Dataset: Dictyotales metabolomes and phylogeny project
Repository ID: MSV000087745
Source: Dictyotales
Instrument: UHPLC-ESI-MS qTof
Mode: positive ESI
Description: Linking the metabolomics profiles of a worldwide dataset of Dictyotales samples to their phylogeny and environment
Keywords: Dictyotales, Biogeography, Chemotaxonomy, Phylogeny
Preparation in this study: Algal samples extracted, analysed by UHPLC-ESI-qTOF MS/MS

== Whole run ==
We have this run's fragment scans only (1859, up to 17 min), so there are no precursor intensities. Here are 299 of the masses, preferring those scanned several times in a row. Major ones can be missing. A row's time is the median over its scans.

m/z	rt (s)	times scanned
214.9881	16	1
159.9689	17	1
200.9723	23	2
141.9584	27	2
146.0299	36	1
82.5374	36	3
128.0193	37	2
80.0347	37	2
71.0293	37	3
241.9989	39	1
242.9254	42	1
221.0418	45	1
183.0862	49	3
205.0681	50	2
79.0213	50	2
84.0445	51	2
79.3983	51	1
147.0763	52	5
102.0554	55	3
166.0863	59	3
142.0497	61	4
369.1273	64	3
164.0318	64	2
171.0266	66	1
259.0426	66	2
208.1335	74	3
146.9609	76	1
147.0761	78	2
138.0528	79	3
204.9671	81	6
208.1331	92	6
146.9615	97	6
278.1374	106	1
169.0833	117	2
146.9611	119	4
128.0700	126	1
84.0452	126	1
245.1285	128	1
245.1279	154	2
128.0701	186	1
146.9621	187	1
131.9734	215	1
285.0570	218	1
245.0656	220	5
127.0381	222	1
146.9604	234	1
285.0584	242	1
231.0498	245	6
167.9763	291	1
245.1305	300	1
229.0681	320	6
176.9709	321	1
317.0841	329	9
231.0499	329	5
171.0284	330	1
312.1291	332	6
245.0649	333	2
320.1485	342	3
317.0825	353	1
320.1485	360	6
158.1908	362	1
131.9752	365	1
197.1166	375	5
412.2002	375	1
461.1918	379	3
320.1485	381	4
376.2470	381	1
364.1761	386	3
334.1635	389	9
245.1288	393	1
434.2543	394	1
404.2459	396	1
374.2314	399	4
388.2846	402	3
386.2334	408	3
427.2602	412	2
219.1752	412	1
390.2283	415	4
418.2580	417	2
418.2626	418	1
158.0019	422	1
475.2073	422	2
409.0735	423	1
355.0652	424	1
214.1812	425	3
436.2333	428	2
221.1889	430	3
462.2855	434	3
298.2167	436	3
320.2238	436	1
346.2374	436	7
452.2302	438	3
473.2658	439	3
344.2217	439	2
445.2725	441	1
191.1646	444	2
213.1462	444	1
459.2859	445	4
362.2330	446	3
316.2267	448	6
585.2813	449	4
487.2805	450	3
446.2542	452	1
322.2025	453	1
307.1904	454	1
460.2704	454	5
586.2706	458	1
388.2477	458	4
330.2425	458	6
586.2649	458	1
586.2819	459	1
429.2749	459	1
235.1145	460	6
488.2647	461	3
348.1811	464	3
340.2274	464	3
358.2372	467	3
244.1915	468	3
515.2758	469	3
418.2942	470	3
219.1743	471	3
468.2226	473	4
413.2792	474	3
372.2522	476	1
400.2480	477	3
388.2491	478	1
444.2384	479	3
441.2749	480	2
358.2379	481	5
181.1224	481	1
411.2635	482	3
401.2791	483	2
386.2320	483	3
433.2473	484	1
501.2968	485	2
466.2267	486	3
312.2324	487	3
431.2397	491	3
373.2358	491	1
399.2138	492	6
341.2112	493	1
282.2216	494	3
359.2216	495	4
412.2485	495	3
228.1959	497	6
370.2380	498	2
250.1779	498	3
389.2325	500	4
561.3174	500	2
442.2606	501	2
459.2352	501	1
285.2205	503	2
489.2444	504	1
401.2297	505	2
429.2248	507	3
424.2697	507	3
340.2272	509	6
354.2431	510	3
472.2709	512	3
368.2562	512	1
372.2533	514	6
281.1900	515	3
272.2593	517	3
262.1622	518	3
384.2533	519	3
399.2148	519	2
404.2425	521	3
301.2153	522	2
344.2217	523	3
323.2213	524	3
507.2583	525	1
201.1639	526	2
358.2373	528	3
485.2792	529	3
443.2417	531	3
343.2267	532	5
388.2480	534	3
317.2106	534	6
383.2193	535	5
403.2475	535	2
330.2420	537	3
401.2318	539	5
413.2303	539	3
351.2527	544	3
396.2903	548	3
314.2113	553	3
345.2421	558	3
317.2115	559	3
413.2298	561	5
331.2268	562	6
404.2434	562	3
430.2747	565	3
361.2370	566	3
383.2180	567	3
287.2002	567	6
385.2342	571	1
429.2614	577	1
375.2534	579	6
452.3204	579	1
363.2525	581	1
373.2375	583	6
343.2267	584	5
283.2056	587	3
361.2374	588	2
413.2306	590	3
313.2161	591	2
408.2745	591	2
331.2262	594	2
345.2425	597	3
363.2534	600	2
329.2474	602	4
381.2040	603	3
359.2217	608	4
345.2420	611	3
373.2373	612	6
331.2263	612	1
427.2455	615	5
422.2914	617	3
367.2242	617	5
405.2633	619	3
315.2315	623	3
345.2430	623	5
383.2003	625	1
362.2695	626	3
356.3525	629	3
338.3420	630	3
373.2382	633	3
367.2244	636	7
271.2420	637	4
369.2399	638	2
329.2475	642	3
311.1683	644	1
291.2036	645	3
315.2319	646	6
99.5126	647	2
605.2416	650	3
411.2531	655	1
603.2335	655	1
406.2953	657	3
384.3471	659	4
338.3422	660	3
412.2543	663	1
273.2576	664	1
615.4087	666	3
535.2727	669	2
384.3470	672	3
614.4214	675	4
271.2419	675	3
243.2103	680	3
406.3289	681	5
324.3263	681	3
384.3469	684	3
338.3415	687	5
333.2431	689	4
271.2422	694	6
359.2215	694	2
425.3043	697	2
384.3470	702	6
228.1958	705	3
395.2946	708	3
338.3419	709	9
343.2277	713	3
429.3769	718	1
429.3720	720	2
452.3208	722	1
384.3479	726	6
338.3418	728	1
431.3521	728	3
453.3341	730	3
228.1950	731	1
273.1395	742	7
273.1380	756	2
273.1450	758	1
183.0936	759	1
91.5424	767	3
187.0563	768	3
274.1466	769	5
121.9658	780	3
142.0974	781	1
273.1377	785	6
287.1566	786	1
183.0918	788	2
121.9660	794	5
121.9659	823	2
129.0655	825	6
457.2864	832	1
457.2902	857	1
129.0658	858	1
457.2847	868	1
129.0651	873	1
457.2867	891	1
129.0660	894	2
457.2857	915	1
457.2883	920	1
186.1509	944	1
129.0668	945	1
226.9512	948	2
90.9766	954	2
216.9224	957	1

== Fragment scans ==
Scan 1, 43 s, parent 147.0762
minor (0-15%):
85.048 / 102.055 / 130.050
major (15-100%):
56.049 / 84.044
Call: Putatively Glutamine (C5H10N2O3, [M+H]+): NC(=O)CCC(N)C(=O)O Alternative with the same formula: Isoglutamine (N=C(O)C(N)CCC(=O)O). (Organic acids and derivatives / Carboxylic acids and derivatives).
Peak formulas, by exact mass: m/z 56.049 C3H6N+ (C2H5NO3 lost); m/z 84.044 C4H6NO+ (CH5NO2 lost); m/z 102.055 C4H8NO2+ (CH3NO lost); m/z 130.050 C5H8NO3+ (NH3 lost)

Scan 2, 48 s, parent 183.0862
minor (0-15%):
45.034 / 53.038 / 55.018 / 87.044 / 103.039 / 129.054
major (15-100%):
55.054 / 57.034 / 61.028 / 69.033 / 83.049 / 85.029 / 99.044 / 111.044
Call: Level 3: C6H14O6 | [M+H]+ | Mannitol or isomer | OCC(O)C(O)C(O)C(O)CO. Compound class: Organic oxygen compounds > Organooxygen compounds.
Peak formulas, by exact mass: m/z 53.038 C4H5+; m/z 55.018 C3H3O+; m/z 55.054 C4H7+; m/z 57.034 C3H5O+; m/z 61.028 C2H5O2+; m/z 69.033 C4H5O+; m/z 83.049 C5H7O+; m/z 85.029 C4H5O2+; m/z 87.044 C4H7O2+; m/z 99.044 C5H7O2+; m/z 103.039 C4H7O3+; m/z 111.044 C6H7O2+; m/z 129.054 C6H9O3+ (3 H2O lost)

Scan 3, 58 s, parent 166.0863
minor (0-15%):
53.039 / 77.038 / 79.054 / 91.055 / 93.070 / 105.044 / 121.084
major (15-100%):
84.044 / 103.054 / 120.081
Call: Phenylalanine, C9H11NO2, [M+H]+, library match (level 2). SMILES NC(Cc1ccccc1)C(=O)O. Belongs to Organic acids and derivatives / Carboxylic acids and derivatives.
Peak formulas, by exact mass: m/z 53.039 C4H5+; m/z 79.054 C6H7+ from *c1ccccc1; m/z 91.055 C7H7+ benzyl/tropylium; m/z 93.070 C7H9+ from *Cc1ccccc1; m/z 103.054 C8H7+ (CH5NO2 lost); m/z 120.081 C8H10N+ phenylalanine immonium

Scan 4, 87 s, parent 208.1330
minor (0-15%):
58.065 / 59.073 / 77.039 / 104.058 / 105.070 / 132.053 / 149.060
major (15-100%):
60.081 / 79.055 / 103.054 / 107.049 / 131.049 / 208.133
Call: Formula C12H17NO2, ion [M+H]+. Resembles Phenylalanine betaine (C[N+](C)(C)C(Cc1ccccc1)C(=O)[O-]) but not peak for peak; possibly an isomer. Compound class: Organic acids and derivatives / Carboxylic acids and derivatives.
Peak formulas, by exact mass: m/z 58.065 C3H8N+; m/z 60.081 C3H10N+; m/z 77.039 C6H5+; m/z 79.055 C6H7+; m/z 103.054 C8H7+; m/z 107.049 C7H7O+; m/z 131.049 C9H7O+; m/z 208.133 C12H18NO2+ precursor

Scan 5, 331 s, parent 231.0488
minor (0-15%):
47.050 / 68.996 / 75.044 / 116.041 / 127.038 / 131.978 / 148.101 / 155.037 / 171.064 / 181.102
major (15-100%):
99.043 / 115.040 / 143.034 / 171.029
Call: C9H11O7+; most likely C9H10O7 as [M+H]+. No structure assigned. Estimated probability 0.89.
Peak formulas, by exact mass: m/z 47.050 C2H7O+; m/z 68.996 C3HO2+; m/z 75.044 C3H7O2+; m/z 115.040 C5H7O3+; m/z 127.038 C6H7O3+; m/z 143.034 C6H7O4+ (C3H4O3 lost); m/z 171.029 C7H7O5+ (C2H4O2 lost)
Chance of each structure for C9H10O7 [M+H]+: dimethyl (2S)-4-methoxy-5-oxo-2H-furan-2,3-dicarboxylate, COC(=O)C1=C(OC)C(=O)OC1C(=O)OC, p=0.07; COC(=O)C1=CC(=O)OC1(OC)C(=O)OC (in silico), p=0.03; none of these, p=0.90

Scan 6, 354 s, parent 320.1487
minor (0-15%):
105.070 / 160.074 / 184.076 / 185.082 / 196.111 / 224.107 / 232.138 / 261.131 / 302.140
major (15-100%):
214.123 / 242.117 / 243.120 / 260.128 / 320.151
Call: C17H22NO5+; most likely C17H21NO5 as [M+H]+. No structure assigned. Estimated probability 0.95.
Peak formulas, by exact mass: m/z 105.070 C8H9+; m/z 184.076 C12H10NO+; m/z 214.123 C14H16NO+; m/z 224.107 C15H14NO+; m/z 242.117 C15H16NO2+ (C2H6O3 lost); m/z 260.128 C15H18NO3+ (C2H4O2 lost); m/z 302.140 C17H20NO4+ (H2O lost); m/z 320.151 C17H22NO5+ precursor

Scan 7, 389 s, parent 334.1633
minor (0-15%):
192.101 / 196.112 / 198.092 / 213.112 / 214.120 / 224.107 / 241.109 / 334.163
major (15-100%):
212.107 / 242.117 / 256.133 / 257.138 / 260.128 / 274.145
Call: C18H24NO5+; most likely C18H23NO5 as [M+H]+. No structure assigned. Estimated probability 0.89.
Peak formulas, by exact mass: m/z 192.101 C11H14NO2+; m/z 196.112 C14H14N+; m/z 198.092 C13H12NO+; m/z 212.107 C14H14NO+; m/z 224.107 C15H14NO+; m/z 242.117 C15H16NO2+ (C3H8O3 lost); m/z 256.133 C16H18NO2+ (C2H6O3 lost); m/z 260.128 C15H18NO3+ (C3H6O2 lost); m/z 274.145 C16H20NO3+ (C2H4O2 lost); m/z 334.163 C18H24NO5+ precursor

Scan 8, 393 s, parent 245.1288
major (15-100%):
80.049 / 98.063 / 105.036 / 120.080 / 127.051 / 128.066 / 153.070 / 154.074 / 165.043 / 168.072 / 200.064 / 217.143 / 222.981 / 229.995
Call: Tentatively cyclo(L-Phe-D-Pro), O=C1NC(Cc2ccccc2)C(=O)N2CCCC12 or a related isomer (C14H16N2O2, [M+H]+). Some main peaks are unassigned, so the spectrum may be mixed.

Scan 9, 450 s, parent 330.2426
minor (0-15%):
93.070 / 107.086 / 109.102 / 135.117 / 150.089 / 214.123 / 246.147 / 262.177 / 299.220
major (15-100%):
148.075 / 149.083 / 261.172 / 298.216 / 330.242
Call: C21H32NO2+; most likely C21H31NO2 as [M+H]+. No structure assigned. Estimated probability 0.85.
Peak formulas, by exact mass: m/z 93.070 C7H9+; m/z 107.086 C8H11+; m/z 135.117 C10H15+; m/z 148.075 C9H10NO+; m/z 149.083 C9H11NO+•; m/z 214.123 C14H16NO+; m/z 261.172 C16H23NO2+•; m/z 298.216 C20H28NO+ (CH4O lost); m/z 330.242 C21H32NO2+ precursor

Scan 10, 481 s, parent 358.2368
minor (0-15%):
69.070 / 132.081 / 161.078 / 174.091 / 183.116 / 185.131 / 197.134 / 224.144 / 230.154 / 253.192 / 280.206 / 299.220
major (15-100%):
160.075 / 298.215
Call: C22H32NO3+; most likely C22H31NO3 as [M+H]+. No structure assigned. Estimated probability 0.81.
Peak formulas, by exact mass: m/z 69.070 C5H9+; m/z 132.081 C9H10N+; m/z 160.075 C10H10NO+; m/z 174.091 C11H12NO+; m/z 183.116 C14H15+; m/z 224.144 C16H18N+; m/z 230.154 C15H20NO+; m/z 280.206 C20H26N+ (C2H6O3 lost); m/z 298.215 C20H28NO+ (C2H4O2 lost)

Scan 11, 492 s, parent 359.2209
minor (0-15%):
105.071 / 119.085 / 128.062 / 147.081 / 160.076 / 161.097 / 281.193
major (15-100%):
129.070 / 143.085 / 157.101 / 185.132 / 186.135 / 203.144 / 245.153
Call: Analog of Tulipinolide (C=C1C(=O)OC2C=C(C)CCC=C(C)CC(OC(C)=O)C12); mass difference +68.0626, +C5H8. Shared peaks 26, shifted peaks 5. Likely C22H30O4, observed as [M+H]+. The formula is firmer than the structure.
Peak formulas, by exact mass: m/z 105.071 C8H9+; m/z 119.085 C9H11+; m/z 128.062 C10H8+•; m/z 129.070 C10H9+; m/z 143.085 C11H11+; m/z 147.081 C10H11O+; m/z 157.101 C12H13+; m/z 161.097 C11H13O+; m/z 185.132 C14H17+; m/z 203.144 C14H19O+

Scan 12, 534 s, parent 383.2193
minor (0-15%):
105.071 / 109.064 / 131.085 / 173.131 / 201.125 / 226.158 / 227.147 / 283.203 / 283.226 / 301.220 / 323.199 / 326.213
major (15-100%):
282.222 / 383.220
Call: C22H32NaO4+; most likely C22H32O4 as [M+Na]+. No structure assigned.

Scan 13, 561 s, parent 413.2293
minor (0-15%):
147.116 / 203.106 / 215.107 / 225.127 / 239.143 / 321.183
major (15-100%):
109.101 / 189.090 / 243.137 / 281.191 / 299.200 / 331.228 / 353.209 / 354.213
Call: C23H34NaO5+; most likely C23H34O5 as [M+Na]+. No structure assigned. Estimated probability 0.99.
Peak formulas, by exact mass: m/z 109.101 C8H13+; m/z 147.116 C11H15+; m/z 189.090 C12H13O2+; m/z 203.106 C13H15O2+; m/z 215.107 C14H15O2+; m/z 225.127 C16H17O+; m/z 239.143 C17H19O+; m/z 243.137 C16H19O2+; m/z 281.191 C20H25O+; m/z 299.200 C20H27O2+; m/z 331.228 C21H31O3+ (C2H3NaO2 lost); m/z 353.209 C21H30NaO3+ (C2H4O2 lost)

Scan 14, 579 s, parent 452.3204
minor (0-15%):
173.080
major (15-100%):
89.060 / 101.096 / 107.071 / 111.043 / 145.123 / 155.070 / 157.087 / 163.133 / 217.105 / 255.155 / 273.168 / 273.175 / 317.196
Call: [M+NH4]+ of C22H42O8; best candidate, uncertain: Bis[2-(2-butoxyethoxy)ethyl] hexandioate, CCCCOCCOCCOC(=O)CCCCC(=O)OCCOCCOCCCC. Estimated probability 0.55.
Peak formulas, by exact mass: m/z 89.060 C4H9O2+; m/z 101.096 C6H13O+; m/z 107.071 C4H11O3+; m/z 111.043 C6H7O2+; m/z 145.123 C8H17O2+; m/z 155.070 C8H11O3+; m/z 163.133 C8H19O3+; m/z 173.080 C8H13O4+
Chance of each structure for C22H42O8 [M+NH4]+: Bis[2-(2-butoxyethoxy)ethyl] hexandioate, CCCCOCCOCCOC(=O)CCCCC(=O)OCCOCCOCCCC, p=0.55; bis[2-(2-butoxyethoxy)ethyl] 2-propylpropanedioate, CCCCOCCOCCOC(=O)C(CCC)C(=O)OCCOCCOCCCC, p=0.03; none of these, p=0.42

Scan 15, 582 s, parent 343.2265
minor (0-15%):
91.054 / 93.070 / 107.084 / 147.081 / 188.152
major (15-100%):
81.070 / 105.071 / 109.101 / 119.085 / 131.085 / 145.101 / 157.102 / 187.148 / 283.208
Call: Level 3: related to the [M+H]+ ion of 9-hydroxy-1,4a-dimethyl-7-propan-2-yl-2,3,4,9,10,10a-hexahydrophenanthrene-1-carboxylic acid, CC(C)c1ccc2c(c1)C(O)CC1C(C)(C(=O)O)CCCC21C, with +C2H2 (+26.0157 Da). (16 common, 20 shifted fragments) That gives C22H30O3 ([M+H]+). The scaffold is a hypothesis.
Peak formulas, by exact mass: m/z 81.070 C6H9+; m/z 91.054 C7H7+; m/z 93.070 C7H9+; m/z 105.071 C8H9+; m/z 109.101 C8H13+; m/z 119.085 C9H11+; m/z 131.085 C10H11+; m/z 145.101 C11H13+; m/z 147.081 C10H11O+; m/z 157.102 C12H13+; m/z 187.148 C14H19+

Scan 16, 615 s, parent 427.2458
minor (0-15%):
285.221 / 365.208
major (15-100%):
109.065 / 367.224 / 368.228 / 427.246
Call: C24H36NaO5+; most likely C24H36O5 as [M+Na]+. No structure assigned. Estimated probability 0.95. Class: Prenol lipids.
Peak formulas, by exact mass: m/z 109.065 C7H9O+; m/z 285.221 C20H29O+; m/z 365.208 C22H30NaO3+ (C2H6O2 lost); m/z 367.224 C22H32NaO3+ (C2H4O2 lost); m/z 427.246 C24H36NaO5+ precursor
Chance of each structure for C24H36O5 [M+Na]+: CC(=O)OC1C(C)=CC(O)CC(C)=CCCC(C)=CC=C(C(C)C)C1OC(C)=O, p=0.07; CC(=O)OC1CC(C)=CC(=O)CC(C)C=CC2(C)CCC(C(C)(C)OC(C)=O)C12, p=0.06; none of these, p=0.87

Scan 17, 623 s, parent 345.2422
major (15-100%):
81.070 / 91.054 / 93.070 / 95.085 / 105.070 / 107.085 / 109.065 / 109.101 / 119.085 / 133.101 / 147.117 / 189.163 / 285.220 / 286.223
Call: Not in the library, but it fragments like FA 20:5 ethyl ester offset by +13.9793 = +O -H2. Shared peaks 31, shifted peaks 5. Formula C22H32O3, [M+H]+. The link is tentative.
Peak formulas, by exact mass: m/z 81.070 C6H9+; m/z 91.054 C7H7+; m/z 93.070 C7H9+; m/z 95.085 C7H11+; m/z 105.070 C8H9+; m/z 107.085 C8H11+; m/z 109.065 C7H9O+; m/z 109.101 C8H13+; m/z 119.085 C9H11+; m/z 133.101 C10H13+; m/z 147.117 C11H15+; m/z 189.163 C14H21+; m/z 285.220 C20H29O+ (C2H4O2 lost)

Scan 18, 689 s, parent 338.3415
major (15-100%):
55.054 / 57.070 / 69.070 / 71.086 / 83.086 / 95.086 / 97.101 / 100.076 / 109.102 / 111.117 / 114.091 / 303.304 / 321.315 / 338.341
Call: C22H43NO, seen as [M+H]+: FA 22:1 amide. Double-bond position and branching are not determined. Belongs to fatty acid amide.
Peak formulas, by exact mass: m/z 55.054 C4H7+; m/z 57.070 C4H9+; m/z 69.070 C5H9+; m/z 71.086 C5H11+; m/z 83.086 C6H11+; m/z 95.086 C7H11+; m/z 97.101 C7H13+; m/z 100.076 C5H10NO+; m/z 109.102 C8H13+; m/z 111.117 C8H15+; m/z 114.091 C6H12NO+; m/z 303.304 C22H39+ (H2O + NH3 lost); m/z 321.315 C22H41O+ (NH3 lost); m/z 338.341 C22H44NO+ precursor

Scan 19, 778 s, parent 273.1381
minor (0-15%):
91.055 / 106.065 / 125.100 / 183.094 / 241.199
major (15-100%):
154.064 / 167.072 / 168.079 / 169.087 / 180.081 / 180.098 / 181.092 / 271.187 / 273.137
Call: C19H17N2+; most likely C19H16N2 as [M+H]+. No structure assigned.

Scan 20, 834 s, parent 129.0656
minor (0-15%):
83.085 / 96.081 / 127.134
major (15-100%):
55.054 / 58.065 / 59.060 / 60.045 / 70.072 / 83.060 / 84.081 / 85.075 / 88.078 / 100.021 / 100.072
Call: C5H9N2O2+; most likely C5H8N2O2 as [M+H]+. No structure assigned. Estimated probability 0.97.
Peak formulas, by exact mass: m/z 55.054 C4H7+ (CH2N2O2 lost); m/z 58.065 C3H8N+ (C2HNO2 lost); m/z 59.060 C2H7N2+ (C3H2O2 lost); m/z 60.045 C2H6NO+ (C3H3NO lost); m/z 83.060 C4H7N2+ (CH2O2 lost); m/z 85.075 C4H9N2+ (CO2 lost)

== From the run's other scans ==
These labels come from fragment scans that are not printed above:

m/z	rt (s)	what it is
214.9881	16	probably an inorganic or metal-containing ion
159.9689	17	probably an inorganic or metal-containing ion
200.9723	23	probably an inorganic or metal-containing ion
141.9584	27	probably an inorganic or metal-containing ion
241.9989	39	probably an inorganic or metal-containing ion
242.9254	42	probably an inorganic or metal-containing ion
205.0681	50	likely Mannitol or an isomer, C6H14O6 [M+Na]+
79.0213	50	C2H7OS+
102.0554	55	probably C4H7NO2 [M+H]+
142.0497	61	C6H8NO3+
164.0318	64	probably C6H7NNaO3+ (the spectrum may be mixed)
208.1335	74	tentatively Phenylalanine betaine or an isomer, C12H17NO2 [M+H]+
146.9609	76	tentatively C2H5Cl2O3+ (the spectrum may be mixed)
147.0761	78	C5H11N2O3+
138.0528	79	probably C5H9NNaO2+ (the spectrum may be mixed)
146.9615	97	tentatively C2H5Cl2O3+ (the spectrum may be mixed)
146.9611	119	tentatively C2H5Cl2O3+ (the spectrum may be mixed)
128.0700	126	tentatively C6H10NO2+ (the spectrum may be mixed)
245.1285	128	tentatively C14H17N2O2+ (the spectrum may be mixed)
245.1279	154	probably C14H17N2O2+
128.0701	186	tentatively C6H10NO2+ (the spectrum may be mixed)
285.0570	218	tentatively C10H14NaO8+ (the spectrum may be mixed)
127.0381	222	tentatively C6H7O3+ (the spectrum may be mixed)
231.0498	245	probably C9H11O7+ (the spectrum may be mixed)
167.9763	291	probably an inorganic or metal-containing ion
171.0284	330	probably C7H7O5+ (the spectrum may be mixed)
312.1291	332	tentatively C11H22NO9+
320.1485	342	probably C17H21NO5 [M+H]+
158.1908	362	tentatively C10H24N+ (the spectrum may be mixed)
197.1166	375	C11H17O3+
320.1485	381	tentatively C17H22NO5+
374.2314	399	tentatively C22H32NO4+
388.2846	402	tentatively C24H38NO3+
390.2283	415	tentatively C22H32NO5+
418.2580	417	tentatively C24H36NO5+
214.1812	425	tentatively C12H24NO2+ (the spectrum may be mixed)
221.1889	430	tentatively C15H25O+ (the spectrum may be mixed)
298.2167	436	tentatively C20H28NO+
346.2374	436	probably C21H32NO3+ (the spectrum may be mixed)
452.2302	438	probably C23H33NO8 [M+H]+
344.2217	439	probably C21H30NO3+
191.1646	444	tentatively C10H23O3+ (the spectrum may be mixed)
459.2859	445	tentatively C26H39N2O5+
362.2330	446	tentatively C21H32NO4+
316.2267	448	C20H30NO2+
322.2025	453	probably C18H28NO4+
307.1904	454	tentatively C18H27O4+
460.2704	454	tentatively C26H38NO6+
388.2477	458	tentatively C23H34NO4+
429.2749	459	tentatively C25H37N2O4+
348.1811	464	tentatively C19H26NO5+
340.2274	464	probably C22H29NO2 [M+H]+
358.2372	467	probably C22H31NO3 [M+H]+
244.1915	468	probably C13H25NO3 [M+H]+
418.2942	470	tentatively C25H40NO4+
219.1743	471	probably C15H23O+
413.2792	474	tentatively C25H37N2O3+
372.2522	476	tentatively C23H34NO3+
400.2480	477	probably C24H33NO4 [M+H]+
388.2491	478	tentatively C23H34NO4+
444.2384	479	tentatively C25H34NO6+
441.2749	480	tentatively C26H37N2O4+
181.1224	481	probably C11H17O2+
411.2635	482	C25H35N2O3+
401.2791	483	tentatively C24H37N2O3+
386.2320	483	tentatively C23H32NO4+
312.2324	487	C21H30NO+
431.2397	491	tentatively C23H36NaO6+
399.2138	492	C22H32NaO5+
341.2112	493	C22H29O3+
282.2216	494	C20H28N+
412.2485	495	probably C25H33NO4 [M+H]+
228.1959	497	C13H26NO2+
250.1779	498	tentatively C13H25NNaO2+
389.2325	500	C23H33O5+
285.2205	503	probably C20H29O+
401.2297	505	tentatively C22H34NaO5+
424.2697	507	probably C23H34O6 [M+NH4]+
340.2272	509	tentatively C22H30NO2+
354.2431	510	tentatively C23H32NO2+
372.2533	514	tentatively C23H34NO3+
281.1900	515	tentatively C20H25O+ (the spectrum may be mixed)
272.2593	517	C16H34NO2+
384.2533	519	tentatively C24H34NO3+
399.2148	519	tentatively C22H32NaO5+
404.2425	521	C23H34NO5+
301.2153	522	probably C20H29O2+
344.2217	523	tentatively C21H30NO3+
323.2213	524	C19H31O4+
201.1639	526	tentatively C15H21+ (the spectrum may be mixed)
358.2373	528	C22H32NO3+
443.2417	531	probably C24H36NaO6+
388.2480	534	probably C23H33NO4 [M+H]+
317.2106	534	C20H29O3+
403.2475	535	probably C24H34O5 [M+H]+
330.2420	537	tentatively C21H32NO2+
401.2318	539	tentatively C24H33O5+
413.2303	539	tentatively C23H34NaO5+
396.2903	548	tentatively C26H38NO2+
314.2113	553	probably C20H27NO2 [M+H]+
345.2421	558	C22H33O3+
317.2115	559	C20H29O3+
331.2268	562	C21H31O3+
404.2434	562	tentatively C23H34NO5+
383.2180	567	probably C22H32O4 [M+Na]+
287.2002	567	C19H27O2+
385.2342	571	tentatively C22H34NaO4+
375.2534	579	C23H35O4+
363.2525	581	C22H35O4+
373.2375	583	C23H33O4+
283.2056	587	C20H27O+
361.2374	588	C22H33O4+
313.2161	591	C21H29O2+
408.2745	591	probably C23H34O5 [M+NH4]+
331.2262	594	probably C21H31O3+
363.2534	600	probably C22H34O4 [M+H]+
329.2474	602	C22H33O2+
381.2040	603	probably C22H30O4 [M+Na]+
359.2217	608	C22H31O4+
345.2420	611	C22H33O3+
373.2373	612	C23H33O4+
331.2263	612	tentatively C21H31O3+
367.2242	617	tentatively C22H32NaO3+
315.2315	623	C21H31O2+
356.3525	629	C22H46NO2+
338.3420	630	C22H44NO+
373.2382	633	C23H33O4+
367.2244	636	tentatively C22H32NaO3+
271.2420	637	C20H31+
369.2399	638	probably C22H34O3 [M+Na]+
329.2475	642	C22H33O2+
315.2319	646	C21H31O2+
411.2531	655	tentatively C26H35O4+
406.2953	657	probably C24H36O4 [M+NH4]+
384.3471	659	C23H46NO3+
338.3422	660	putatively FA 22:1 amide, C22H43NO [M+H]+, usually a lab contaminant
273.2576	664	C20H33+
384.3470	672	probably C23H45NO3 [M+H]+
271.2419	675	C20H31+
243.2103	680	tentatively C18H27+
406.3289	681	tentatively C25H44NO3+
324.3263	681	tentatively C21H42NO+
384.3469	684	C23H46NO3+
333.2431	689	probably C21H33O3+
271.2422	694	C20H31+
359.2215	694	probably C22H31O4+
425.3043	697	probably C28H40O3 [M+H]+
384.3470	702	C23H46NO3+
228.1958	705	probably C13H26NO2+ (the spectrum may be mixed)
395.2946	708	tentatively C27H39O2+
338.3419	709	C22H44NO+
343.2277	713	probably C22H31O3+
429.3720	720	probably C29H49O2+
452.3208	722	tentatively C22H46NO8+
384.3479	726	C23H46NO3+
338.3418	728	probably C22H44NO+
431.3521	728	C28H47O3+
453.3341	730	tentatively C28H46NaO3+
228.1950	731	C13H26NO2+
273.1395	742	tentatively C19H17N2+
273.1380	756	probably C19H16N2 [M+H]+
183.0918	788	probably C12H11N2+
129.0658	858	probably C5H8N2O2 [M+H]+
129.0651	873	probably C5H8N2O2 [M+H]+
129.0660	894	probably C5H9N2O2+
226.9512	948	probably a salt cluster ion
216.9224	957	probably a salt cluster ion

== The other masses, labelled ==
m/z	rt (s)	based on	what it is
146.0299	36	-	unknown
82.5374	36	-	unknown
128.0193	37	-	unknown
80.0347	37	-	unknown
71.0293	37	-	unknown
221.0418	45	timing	probably [M+K]+ of the molecule that gives 205.0681 (likely Mannitol or an isomer)
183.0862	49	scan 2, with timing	probably [M+H]+ of the molecule that gives 205.0681 (likely Mannitol or an isomer)
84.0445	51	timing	probably [M+H-H2O]+ of the molecule that gives 102.0554 (C4H7NO2)
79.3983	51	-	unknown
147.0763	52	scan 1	putatively Glutamine or an isomer, C5H10N2O3 [M+H]+
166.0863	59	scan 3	putatively Phenylalanine, C9H11NO2 [M+H]+
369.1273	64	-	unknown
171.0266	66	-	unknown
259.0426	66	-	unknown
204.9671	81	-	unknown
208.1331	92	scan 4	tentatively Phenylalanine betaine or an isomer, C12H17NO2 [M+H]+
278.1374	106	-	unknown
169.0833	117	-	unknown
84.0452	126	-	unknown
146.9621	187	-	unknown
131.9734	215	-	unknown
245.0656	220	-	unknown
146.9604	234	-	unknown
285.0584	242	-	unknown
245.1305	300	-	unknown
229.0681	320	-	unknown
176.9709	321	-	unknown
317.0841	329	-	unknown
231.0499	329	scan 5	probably C9H10O7 [M+H]+
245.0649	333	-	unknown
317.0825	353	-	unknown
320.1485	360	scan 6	probably C17H21NO5 [M+H]+
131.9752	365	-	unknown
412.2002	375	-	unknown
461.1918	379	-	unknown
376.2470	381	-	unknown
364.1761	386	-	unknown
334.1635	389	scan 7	probably C18H23NO5 [M+H]+
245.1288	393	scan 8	tentatively cyclo(L-Phe-D-Pro) or an isomer, C14H16N2O2 [M+H]+ (the spectrum may be mixed)
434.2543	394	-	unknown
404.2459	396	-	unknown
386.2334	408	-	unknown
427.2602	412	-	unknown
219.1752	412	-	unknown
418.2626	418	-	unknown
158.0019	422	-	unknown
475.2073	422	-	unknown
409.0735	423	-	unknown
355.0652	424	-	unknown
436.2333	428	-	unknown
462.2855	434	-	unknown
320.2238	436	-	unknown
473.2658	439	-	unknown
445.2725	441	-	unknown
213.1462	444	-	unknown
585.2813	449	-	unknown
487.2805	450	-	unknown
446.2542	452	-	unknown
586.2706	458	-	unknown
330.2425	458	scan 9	probably C21H31NO2 [M+H]+
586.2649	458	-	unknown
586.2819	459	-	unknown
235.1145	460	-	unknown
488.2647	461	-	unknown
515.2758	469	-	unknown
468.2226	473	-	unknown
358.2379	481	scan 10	probably C22H31NO3 [M+H]+
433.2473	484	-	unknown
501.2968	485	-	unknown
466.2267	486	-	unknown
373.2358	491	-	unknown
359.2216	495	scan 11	probably C22H30O4 [M+H]+
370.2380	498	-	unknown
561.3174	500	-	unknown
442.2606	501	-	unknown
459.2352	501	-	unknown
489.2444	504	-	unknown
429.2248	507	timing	probably [M+Na]+ of the molecule that gives 424.2697 (C23H34O6)
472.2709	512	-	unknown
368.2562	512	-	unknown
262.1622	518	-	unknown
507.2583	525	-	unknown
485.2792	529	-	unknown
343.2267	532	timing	probably [M+H-H2O]+ of the molecule that gives 383.2193 (C22H32O4)
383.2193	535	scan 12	probably C22H32O4 [M+Na]+
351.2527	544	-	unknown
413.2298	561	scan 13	probably C23H34O5 [M+Na]+
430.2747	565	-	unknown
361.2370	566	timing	probably [M+H]+ of the molecule that gives 383.2180 (C22H32O4)
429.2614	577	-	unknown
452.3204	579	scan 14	tentatively Bis[2-(2-butoxyethoxy)ethyl] hexandioate, C22H42O8 [M+NH4]+, usually a lab contaminant
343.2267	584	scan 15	probably C22H30O3 [M+H]+
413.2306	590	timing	probably [M+Na]+ of the molecule that gives 408.2745 (C23H34O5)
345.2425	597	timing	probably [M+H-H2O]+ of the molecule that gives 363.2534 (C22H34O4)
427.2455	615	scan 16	probably C24H36O5 [M+Na]+
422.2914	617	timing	probably [M+NH4]+ of the molecule that gives 427.2455 (C24H36O5)
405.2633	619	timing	probably [M+H]+ of the molecule that gives 427.2455 (C24H36O5)
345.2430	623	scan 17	probably C22H32O3 [M+H]+
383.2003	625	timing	probably [M+K]+ of the molecule that gives 345.2430 (C22H32O3)
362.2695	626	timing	probably [M+NH4]+ of the molecule that gives 345.2430 (C22H32O3)
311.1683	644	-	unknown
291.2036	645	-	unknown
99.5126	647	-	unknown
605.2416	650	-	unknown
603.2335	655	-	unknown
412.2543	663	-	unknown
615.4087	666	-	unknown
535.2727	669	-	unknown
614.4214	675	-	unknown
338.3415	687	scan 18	putatively FA 22:1 amide, C22H43NO [M+H]+, usually a lab contaminant
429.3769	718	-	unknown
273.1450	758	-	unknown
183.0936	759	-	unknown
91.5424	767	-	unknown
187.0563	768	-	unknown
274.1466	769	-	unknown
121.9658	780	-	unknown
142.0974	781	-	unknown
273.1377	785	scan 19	probably C19H16N2 [M+H]+
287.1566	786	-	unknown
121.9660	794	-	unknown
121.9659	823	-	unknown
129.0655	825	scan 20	probably C5H8N2O2 [M+H]+
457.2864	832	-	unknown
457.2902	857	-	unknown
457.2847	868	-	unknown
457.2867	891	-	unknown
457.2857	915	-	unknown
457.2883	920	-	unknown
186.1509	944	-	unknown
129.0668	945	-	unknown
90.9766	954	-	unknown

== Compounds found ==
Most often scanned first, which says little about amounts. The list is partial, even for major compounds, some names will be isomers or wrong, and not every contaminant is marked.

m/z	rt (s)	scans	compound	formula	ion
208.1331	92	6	tentatively Phenylalanine betaine or an isomer	C12H17NO2	[M+H]+
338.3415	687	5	putatively FA 22:1 amide, usually a lab contaminant	C22H43NO	[M+H]+
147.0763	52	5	putatively Glutamine or an isomer	C5H10N2O3	[M+H]+
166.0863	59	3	putatively Phenylalanine	C9H11NO2	[M+H]+
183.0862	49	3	likely Mannitol or an isomer	C6H14O6	probably [M+H]+
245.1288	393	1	tentatively cyclo(L-Phe-D-Pro) or an isomer (the spectrum may be mixed)	C14H16N2O2	[M+H]+
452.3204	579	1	tentatively Bis[2-(2-butoxyethoxy)ethyl] hexandioate, usually a lab contaminant	C22H42O8	[M+NH4]+